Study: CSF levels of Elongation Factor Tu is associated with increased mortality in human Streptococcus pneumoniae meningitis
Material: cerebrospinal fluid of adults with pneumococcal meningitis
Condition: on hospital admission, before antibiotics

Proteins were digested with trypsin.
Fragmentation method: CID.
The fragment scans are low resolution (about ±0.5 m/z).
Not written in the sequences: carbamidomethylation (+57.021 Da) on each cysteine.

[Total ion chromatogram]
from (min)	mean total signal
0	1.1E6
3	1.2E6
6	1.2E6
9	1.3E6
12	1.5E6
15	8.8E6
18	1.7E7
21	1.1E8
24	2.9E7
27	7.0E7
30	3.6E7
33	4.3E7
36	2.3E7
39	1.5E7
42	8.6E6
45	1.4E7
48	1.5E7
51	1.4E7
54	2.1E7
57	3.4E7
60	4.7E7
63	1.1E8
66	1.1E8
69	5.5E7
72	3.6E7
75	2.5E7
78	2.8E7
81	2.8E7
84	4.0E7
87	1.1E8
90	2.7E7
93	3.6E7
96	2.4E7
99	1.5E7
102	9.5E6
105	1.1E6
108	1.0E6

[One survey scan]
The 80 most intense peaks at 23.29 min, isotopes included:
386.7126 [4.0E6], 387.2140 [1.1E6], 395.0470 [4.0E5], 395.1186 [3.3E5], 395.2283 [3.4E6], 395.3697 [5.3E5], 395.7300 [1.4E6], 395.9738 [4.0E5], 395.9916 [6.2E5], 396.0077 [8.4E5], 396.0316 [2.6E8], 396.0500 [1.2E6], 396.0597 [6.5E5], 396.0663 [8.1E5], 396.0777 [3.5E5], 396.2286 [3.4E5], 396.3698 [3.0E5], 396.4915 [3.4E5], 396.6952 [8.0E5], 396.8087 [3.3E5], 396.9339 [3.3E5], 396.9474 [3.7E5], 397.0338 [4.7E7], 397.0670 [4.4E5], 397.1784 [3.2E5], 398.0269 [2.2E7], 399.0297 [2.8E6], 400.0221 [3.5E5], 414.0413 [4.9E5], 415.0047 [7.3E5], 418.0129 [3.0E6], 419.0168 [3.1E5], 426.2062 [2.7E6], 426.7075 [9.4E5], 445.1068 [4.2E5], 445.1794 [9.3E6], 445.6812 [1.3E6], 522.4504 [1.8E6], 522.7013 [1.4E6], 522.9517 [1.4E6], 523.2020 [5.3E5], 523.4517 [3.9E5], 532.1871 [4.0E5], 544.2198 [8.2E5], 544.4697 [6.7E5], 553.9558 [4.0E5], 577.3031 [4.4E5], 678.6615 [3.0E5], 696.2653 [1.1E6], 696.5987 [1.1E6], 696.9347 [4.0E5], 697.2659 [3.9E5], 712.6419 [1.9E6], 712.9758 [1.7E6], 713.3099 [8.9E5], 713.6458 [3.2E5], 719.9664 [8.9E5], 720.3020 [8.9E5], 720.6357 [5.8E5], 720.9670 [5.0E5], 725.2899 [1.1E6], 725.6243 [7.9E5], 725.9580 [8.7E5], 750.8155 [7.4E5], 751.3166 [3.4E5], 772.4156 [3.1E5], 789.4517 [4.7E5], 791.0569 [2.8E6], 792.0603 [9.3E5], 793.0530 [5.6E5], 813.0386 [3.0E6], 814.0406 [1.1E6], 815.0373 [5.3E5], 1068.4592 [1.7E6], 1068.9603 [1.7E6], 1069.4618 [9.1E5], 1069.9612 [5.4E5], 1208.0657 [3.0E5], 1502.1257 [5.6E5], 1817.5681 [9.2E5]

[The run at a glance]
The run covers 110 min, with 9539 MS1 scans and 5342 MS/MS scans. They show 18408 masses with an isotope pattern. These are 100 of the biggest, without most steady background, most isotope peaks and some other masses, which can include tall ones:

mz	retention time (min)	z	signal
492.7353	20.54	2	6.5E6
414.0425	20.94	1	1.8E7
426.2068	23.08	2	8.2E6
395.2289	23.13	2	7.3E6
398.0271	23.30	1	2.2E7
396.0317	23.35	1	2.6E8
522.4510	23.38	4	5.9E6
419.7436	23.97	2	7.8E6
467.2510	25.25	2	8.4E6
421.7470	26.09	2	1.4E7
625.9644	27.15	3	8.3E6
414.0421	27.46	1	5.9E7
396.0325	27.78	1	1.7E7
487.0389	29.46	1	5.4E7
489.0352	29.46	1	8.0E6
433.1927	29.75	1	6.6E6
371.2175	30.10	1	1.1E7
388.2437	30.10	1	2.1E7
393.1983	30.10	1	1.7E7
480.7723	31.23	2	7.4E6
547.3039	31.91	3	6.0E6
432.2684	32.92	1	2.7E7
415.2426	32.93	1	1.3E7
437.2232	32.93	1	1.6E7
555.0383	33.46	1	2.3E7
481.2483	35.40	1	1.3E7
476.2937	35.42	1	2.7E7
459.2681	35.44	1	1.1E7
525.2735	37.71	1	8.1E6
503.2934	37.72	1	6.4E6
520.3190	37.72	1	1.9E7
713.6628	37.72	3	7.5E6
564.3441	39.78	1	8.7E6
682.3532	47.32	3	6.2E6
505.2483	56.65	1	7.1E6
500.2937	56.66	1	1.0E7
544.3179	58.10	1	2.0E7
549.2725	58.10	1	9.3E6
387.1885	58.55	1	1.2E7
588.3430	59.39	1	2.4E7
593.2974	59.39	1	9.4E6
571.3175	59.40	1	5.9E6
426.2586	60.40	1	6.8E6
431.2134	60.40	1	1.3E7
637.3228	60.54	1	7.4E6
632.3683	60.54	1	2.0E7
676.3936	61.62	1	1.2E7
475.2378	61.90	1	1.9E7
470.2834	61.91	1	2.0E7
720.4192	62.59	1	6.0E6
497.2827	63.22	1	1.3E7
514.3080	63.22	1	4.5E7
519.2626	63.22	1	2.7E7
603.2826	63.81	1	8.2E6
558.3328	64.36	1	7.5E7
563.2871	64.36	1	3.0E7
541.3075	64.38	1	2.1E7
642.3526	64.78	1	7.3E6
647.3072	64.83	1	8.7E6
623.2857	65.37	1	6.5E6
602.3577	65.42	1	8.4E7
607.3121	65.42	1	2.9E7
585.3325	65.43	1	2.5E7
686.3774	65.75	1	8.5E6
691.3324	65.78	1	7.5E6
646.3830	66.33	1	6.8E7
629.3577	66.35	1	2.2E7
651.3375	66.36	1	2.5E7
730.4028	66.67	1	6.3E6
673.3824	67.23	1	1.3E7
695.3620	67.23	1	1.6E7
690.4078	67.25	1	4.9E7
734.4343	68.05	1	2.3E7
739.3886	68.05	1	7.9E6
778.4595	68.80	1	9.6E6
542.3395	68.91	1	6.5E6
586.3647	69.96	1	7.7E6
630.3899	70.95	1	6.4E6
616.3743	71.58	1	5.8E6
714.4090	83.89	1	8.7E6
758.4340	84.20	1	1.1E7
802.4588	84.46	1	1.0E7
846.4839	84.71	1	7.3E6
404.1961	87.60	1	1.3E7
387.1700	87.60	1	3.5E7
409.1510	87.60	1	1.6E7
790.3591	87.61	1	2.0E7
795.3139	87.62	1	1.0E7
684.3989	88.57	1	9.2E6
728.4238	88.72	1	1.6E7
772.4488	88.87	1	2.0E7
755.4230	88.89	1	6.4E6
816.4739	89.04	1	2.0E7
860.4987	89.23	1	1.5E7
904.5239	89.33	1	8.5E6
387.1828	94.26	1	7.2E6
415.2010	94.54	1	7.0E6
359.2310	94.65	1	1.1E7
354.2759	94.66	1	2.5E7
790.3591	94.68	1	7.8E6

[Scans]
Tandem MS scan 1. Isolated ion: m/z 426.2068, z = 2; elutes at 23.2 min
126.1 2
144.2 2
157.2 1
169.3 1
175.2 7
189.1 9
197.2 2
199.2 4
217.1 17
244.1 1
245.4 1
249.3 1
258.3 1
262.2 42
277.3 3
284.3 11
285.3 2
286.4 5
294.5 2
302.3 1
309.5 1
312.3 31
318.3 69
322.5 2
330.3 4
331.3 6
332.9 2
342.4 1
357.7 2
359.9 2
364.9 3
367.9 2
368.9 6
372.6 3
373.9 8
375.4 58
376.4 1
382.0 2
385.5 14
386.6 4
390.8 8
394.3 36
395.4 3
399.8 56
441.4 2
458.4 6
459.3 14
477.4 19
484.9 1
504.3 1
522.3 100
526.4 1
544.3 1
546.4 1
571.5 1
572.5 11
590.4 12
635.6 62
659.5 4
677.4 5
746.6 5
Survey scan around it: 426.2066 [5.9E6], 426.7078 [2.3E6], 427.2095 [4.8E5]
ID: DTLM[Oxidation]ISR
Chance of being right: 99%
Source protein: Immunoglobulin gamma-1 heavy chain (P0DOX5) (or a close relative)
Peaks accounted for: 175.2 y1 +R | 262.2 y2 +S | 375.4 y3 +I | 522.3 y4 +M[Oxidation] | 635.6 y5 +L | 318.3 y5^2 | 368.9 y6^2 +T | 217.1 b2 +DT | 330.3 b3 +L | 477.4 b4 +M[Oxidation] | 590.4 b5 +I | 677.4 b6 +S | 199.2 b2-H2O | 312.3 b3-H2O | 459.3 b4-H2O | 572.5 b5-H2O | 659.5 b6-H2O | 189.1 a2 | 376.4 y3 M+1

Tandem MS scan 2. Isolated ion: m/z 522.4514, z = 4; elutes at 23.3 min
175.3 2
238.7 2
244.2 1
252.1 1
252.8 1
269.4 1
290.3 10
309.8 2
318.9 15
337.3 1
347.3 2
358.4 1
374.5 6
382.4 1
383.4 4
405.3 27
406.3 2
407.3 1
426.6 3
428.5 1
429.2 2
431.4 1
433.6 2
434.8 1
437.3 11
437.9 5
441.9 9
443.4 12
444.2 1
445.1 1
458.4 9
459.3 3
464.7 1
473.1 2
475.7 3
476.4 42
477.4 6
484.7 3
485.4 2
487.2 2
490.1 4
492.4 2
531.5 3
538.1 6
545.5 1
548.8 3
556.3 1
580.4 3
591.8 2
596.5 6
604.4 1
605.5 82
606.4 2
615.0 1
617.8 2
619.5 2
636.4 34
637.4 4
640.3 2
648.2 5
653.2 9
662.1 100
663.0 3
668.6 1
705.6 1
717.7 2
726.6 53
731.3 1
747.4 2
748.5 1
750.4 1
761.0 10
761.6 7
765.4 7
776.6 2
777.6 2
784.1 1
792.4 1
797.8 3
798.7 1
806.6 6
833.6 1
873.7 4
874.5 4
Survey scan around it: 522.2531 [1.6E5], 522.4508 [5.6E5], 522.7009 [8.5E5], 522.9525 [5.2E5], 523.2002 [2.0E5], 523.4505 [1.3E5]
ID: VHTECCHGDLLECADDR
Chance of being right: 99%
Source protein: Albumin (ALB, P02768)
Peaks accounted for: 290.3 y2 +DR | 405.3 y3 +D | 476.4 y4 +A | 636.4 y5 +C | 318.9 y5^2 | 765.4 y6 +E | 383.4 y6^2 | 548.8 b9^2 | 605.5 b10^2 +L | 662.1 b11^2 +L | 441.9 b11^3 | 726.6 b12^2 +E | 806.6 b13^2 +C | 458.4 y4-H2O | 747.4 y6-H2O | 653.2 b11-H2O^2 | 406.3 y3 M+1 | 477.4 y4 M+1 | 637.4 y5 M+1

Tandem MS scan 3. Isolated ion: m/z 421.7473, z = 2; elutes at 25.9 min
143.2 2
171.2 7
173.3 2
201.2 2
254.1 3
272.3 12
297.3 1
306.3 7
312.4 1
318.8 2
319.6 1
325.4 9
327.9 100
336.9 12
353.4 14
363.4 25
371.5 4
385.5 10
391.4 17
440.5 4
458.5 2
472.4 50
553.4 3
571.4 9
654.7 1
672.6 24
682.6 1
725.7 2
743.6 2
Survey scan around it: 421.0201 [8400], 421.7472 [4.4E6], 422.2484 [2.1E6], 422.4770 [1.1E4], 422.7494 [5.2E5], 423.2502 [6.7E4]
ID: VATVSLPR
Chance of being right: 99%
Source protein: Trypsin (P00761, Sus scrofa), a common contaminant
Peaks accounted for: 385.5 y3 +LPR | 472.4 y4 +S | 672.6 y6 +TV | 336.9 y6^2 | 171.2 b2 +VA | 371.5 b4 +TV | 327.9 y6-H2O^2 | 725.7 y7-H2O | 363.4 y7-H2O^2 | 254.1 b3-H2O | 353.4 b4-H2O | 440.5 b5-H2O | 143.2 a2 | 272.3 y2 or b3 | 571.4 y5 or b6

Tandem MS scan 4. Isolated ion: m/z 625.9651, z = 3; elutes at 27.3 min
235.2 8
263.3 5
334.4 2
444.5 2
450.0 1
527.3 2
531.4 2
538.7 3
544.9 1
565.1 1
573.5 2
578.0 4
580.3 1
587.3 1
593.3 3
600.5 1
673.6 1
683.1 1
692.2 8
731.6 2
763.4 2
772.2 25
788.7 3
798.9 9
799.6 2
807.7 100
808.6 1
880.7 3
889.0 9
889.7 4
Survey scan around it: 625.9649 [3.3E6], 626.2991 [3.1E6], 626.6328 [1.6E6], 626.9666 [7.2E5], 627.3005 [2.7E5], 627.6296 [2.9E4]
ID: VYACEVTHQGLSSPVTK
Chance of being right: 99%
Source protein: Immunoglobulin kappa light chain (P0DOX7) (or a close relative)
Peaks accounted for: 444.5 y4 | 788.7 y8 | 578.0 y11^2 +THQ | 692.2 y13^2 +EV | 772.2 y14^2 +C | 807.7 y15^2 +A | 889.0 y16^2 +Y | 593.3 y16^3 | 263.3 b2 +VY | 573.5 b10^2 | 235.2 a2 | 798.9 y15-H2O^2 or y15-NH3^2

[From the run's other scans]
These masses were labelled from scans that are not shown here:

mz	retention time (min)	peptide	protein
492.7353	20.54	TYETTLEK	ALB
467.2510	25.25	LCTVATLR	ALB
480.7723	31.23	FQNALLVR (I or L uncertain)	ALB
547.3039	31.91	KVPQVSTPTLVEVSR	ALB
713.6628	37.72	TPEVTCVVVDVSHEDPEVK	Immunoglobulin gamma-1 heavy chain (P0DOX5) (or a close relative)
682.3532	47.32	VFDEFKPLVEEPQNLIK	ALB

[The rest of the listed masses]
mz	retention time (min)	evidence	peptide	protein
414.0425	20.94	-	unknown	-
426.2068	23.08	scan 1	DTLM[Oxidation]ISR	Immunoglobulin gamma-1 heavy chain (P0DOX5) (or a close relative)
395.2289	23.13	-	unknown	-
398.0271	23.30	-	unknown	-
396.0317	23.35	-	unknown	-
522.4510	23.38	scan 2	VHTECCHGDLLECADDR	ALB
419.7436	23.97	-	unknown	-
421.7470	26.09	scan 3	VATVSLPR	Trypsin (P00761) of Sus scrofa, a contaminant
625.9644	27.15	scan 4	VYACEVTHQGLSSPVTK	Immunoglobulin kappa light chain (P0DOX7) (or a close relative)
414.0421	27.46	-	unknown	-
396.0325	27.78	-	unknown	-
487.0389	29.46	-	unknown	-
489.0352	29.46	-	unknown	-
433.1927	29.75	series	likely an ethoxylated polymer, one of a series with steps of C2H4O	-
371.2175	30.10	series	likely an ethoxylated polymer, one of a series with steps of C2H4O	-
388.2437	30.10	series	likely an ethoxylated polymer, one of a series with steps of C2H4O	-
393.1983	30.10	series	likely an ethoxylated polymer, one of a series with steps of C2H4O	-
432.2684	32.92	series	likely an ethoxylated polymer, one of a series with steps of C2H4O	-
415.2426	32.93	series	likely an ethoxylated polymer, one of a series with steps of C2H4O	-
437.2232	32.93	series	likely an ethoxylated polymer, one of a series with steps of C2H4O	-
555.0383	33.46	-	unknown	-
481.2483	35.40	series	likely an ethoxylated polymer, one of a series with steps of C2H4O	-
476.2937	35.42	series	likely an ethoxylated polymer, one of a series with steps of C2H4O	-
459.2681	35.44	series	likely an ethoxylated polymer, one of a series with steps of C2H4O	-
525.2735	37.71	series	likely an ethoxylated polymer, one of a series with steps of C2H4O	-
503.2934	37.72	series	likely an ethoxylated polymer, one of a series with steps of C2H4O	-
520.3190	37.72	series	likely an ethoxylated polymer, one of a series with steps of C2H4O	-
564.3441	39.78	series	likely an ethoxylated polymer, one of a series with steps of C2H4O	-
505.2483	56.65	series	likely an ethoxylated polymer, one of a series with steps of C2H4O	-
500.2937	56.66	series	likely an ethoxylated polymer, one of a series with steps of C2H4O	-
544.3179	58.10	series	likely an ethoxylated polymer, one of a series with steps of C2H4O	-
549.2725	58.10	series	likely an ethoxylated polymer, one of a series with steps of C2H4O	-
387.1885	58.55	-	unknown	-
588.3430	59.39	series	likely an ethoxylated polymer, one of a series with steps of C2H4O	-
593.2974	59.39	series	likely an ethoxylated polymer, one of a series with steps of C2H4O	-
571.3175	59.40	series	likely an ethoxylated polymer, one of a series with steps of C2H4O	-
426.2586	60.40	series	likely an ethoxylated polymer, one of a series with steps of C2H4O	-
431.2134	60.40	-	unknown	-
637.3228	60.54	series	likely an ethoxylated polymer, one of a series with steps of C2H4O	-
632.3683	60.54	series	likely an ethoxylated polymer, one of a series with steps of C2H4O	-
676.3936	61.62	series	likely an ethoxylated polymer, one of a series with steps of C2H4O	-
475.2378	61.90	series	likely an ethoxylated polymer, one of a series with steps of C2H4O	-
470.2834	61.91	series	likely an ethoxylated polymer, one of a series with steps of C2H4O	-
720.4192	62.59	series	likely an ethoxylated polymer, one of a series with steps of C2H4O	-
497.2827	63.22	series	likely an ethoxylated polymer, one of a series with steps of C2H4O	-
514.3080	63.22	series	likely an ethoxylated polymer, one of a series with steps of C2H4O	-
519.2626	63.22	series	likely an ethoxylated polymer, one of a series with steps of C2H4O	-
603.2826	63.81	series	likely an ethoxylated polymer, one of a series with steps of C2H4O	-
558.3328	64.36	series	likely an ethoxylated polymer, one of a series with steps of C2H4O	-
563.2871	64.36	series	likely an ethoxylated polymer, one of a series with steps of C2H4O	-
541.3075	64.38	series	likely an ethoxylated polymer, one of a series with steps of C2H4O	-
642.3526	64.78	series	likely an ethoxylated polymer, one of a series with steps of C2H4O	-
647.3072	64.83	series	likely an ethoxylated polymer, one of a series with steps of C2H4O	-
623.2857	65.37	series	likely an ethoxylated polymer, one of a series with steps of C2H4O	-
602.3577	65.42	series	likely an ethoxylated polymer, one of a series with steps of C2H4O	-
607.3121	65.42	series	likely an ethoxylated polymer, one of a series with steps of C2H4O	-
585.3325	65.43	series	likely an ethoxylated polymer, one of a series with steps of C2H4O	-
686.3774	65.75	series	likely an ethoxylated polymer, one of a series with steps of C2H4O	-
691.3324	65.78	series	likely an ethoxylated polymer, one of a series with steps of C2H4O	-
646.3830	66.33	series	likely an ethoxylated polymer, one of a series with steps of C2H4O	-
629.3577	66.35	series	likely an ethoxylated polymer, one of a series with steps of C2H4O	-
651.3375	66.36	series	likely an ethoxylated polymer, one of a series with steps of C2H4O	-
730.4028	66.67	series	likely an ethoxylated polymer, one of a series with steps of C2H4O	-
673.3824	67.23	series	likely an ethoxylated polymer, one of a series with steps of C2H4O	-
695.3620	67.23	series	likely an ethoxylated polymer, one of a series with steps of C2H4O	-
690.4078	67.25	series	likely an ethoxylated polymer, one of a series with steps of C2H4O	-
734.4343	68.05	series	likely an ethoxylated polymer, one of a series with steps of C2H4O	-
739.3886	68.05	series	likely an ethoxylated polymer, one of a series with steps of C2H4O	-
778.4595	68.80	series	likely an ethoxylated polymer, one of a series with steps of C2H4O	-
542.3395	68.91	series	likely an ethoxylated polymer, one of a series with steps of C2H4O	-
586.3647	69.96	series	likely an ethoxylated polymer, one of a series with steps of C2H4O	-
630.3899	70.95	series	likely an ethoxylated polymer, one of a series with steps of C2H4O	-
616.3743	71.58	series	likely an ethoxylated polymer, one of a series with steps of C2H4O	-
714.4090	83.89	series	likely an ethoxylated polymer, one of a series with steps of C2H4O	-
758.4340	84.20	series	likely an ethoxylated polymer, one of a series with steps of C2H4O	-
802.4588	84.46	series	likely an ethoxylated polymer, one of a series with steps of C2H4O	-
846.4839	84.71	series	likely an ethoxylated polymer, one of a series with steps of C2H4O	-
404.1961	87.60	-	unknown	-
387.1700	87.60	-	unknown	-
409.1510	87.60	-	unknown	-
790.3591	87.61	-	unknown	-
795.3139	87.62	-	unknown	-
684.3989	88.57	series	likely an ethoxylated polymer, one of a series with steps of C2H4O	-
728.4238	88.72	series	likely an ethoxylated polymer, one of a series with steps of C2H4O	-
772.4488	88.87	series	likely an ethoxylated polymer, one of a series with steps of C2H4O	-
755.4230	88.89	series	likely an ethoxylated polymer, one of a series with steps of C2H4O	-
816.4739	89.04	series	likely an ethoxylated polymer, one of a series with steps of C2H4O	-
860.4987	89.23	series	likely an ethoxylated polymer, one of a series with steps of C2H4O	-
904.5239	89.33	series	likely an ethoxylated polymer, one of a series with steps of C2H4O	-
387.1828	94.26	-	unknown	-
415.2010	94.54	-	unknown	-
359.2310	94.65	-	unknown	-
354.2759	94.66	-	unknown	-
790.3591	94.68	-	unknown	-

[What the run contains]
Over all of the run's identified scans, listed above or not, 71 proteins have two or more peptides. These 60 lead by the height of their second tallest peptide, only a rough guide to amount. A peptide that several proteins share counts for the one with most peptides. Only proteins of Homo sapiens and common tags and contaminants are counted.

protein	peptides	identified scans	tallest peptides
Albumin (ALB, P02768)	76	362	8.4E6 8.4E6 7.4E6
Immunoglobulin gamma-1 heavy chain (P0DOX5)	30	162	8.2E6 7.5E6 5.2E6
Immunoglobulin kappa light chain (P0DOX7)	13	72	8.3E6 2.7E6 1.2E6
Alpha-1-antitrypsin (SERPINA1, P01009)	30	83	1.3E6 1.2E6 1.1E6
Immunoglobulin heavy constant gamma 3 (IGHG3, P01860)	6	35	1.3E6 9.9E5 6.7E5
Alpha-1-acid glycoprotein 1 (ORM1, P02763)	9	28	1.1E6 5.7E5 5.4E5
Immunoglobulin lambda-1 light chain (P0DOX8) (or a close relative)	6	22	2.4E6 5.5E5 2.8E5
Serotransferrin (TF, P02787)	38	70	5.5E5 4.3E5 3.9E5
Haptoglobin (HP, P00738)	25	41	3.9E5 3.9E5 3.0E5
Trypsin (P00761, Sus scrofa), a common contaminant	6	12	1.4E7 3.7E5 1.2E5
Neutrophil defensin 3 (DEFA3, P59666) (or a close relative)	2	3	6.8E5 3.3E5
Apolipoprotein A-I (APOA1, P02647)	14	21	3.4E5 3.2E5 1.8E5
Albumin (ALB, P02769, Bos taurus), a common contaminant	11	19	3.8E5 3.1E5 1.6E5
Immunoglobulin heavy constant alpha 1 (IGHA1, P01876)	13	27	3.1E5 2.3E5 1.7E5
Immunoglobulin kappa variable 3-20 (IGKV3-20, P01619)	3	8	3.7E5 2.2E5 1.6E5
Fibrinogen alpha chain (FGA, P02671)	11	15	2.1E5 2.0E5 9.4E4
Apolipoprotein D (APOD, P05090)	4	5	2.0E5 1.6E5 6.8E4
Immunoglobulin kappa variable 3D-20 (IGKV3D-20, A0A0C4DH25)	2	5	6.9E5 1.5E5
Beta-2-microglobulin (B2M, P61769)	2	5	1.6E5 1.5E5
Protein S100-A9 (S100A9, P06702)	7	15	4.0E5 1.4E5 1.2E5
Immunoglobulin kappa variable 3D-11 (IGKV3D-11, A0A0A0MRZ8) (or a close relative)	2	4	3.8E5 1.3E5
Immunoglobulin heavy constant mu (IGHM, P01871)	10	11	1.8E5 1.2E5 1.1E5
Lactotransferrin (LTF, P02788)	20	23	1.2E5 1.0E5 9.9E4
Immunoglobulin lambda constant 2 (IGLC2, P0DOY2) (or a close relative)	2	16	1.7E5 1.0E5
Immunoglobulin kappa variable 1-39 (IGKV1-39, P01597) (or a close relative)	3	4	1.6E5 1.0E5 2.0E4
Actin, cytoplasmic 1 (ACTB, P60709)	8	9	1.3E5 9.4E4 5.9E4
Apolipoprotein A-II (APOA2, P02652)	3	5	1.2E5 8.7E4 4.6E4
Immunoglobulin heavy constant gamma 4 (IGHG4, P01861)	5	7	1.1E6 8.2E4 4.0E4
Protein S100-A8 (S100A8, P05109)	4	5	2.3E5 7.9E4 7.1E4
Alpha-2-macroglobulin (A2M, P01023)	25	30	9.1E4 7.8E4 7.6E4
Fibrinogen gamma chain (FGG, P02679)	8	9	1.0E5 7.4E4 7.3E4
Immunoglobulin heavy constant gamma 2 (IGHG2, P01859)	3	9	6.1E5 7.3E4 0
Vitamin D-binding protein (GC, P02774)	7	7	1.2E5 7.3E4 5.7E4
Serum amyloid A-1 protein (SAA1, P0DJI8)	4	4	9.3E4 7.0E4 3.0E4
Ceruloplasmin (CP, P00450)	12	14	7.9E4 6.7E4 5.8E4
Fibrinogen beta chain (FGB, P02675)	10	11	9.3E4 6.7E4 6.1E4
Complement C3 (C3, P01024)	31	35	7.4E4 6.4E4 6.0E4
Hemopexin (HPX, P02790)	8	10	8.5E4 6.3E4 5.8E4
Alpha-1-antichymotrypsin (SERPINA3, P01011)	7	7	7.5E4 6.3E4 4.5E4
Metalloproteinase inhibitor 1 (TIMP1, P01033)	2	2	6.4E4 6.2E4
Lysozyme C (LYZ, P61626)	6	6	6.3E4 5.5E4 4.2E4
Alpha-2-HS-glycoprotein (AHSG, P02765)	4	4	7.2E4 5.0E4 4.5E4
Complement C4-B (C4B, P0C0L5)	13	13	5.4E4 4.6E4 4.3E4
Hemoglobin subunit beta (HBB, P68871)	5	6	6.0E4 4.5E4 3.5E4
Neutrophil gelatinase-associated lipocalin (LCN2, P80188)	4	4	5.0E4 4.1E4 2.6E4
Transthyretin (TTR, P02766)	6	6	6.9E4 4.0E4 4.0E4
Plasma protease C1 inhibitor (SERPING1, P05155)	5	5	4.1E4 3.9E4 1.6E4
Keratin, type II cytoskeletal 1 (KRT1, P04264), a common contaminant	3	3	5.2E4 3.9E4 2.9E4
Alpha-1-acid glycoprotein 2 (ORM2, P19652)	2	2	7.8E4 3.9E4
Neutrophil elastase (ELANE, P08246)	2	2	9.5E4 3.3E4
Angiotensinogen (AGT, P01019)	4	4	3.8E4 3.1E4 2.1E4
Osteopontin (SPP1, P10451)	4	4	6.3E4 3.0E4 2.7E4
Vimentin (VIM, P08670)	4	4	4.3E4 2.9E4 2.3E4
Leucine-rich alpha-2-glycoprotein (LRG1, P02750)	3	3	4.8E4 2.7E4 1.3E4
Immunoglobulin heavy variable 3-7 (IGHV3-7, P01780)	2	3	3.3E4 2.7E4
Prostaglandin-H2 D-isomerase (PTGDS, P41222)	2	3	4.9E4 2.5E4
Monocyte differentiation antigen CD14 (CD14, P08571)	3	3	3.4E4 2.3E4 1.3E4
Immunoglobulin heavy variable 3-74 (IGHV3-74, A0A0B4J1X5)	2	2	3.6E4 2.3E4
Immunoglobulin kappa variable 1-27 (IGKV1-27, A0A075B6S5) (or a close relative)	2	2	4.3E4 2.3E4
Neutrophil collagenase (MMP8, P22894)	2	2	2.5E4 2.2E4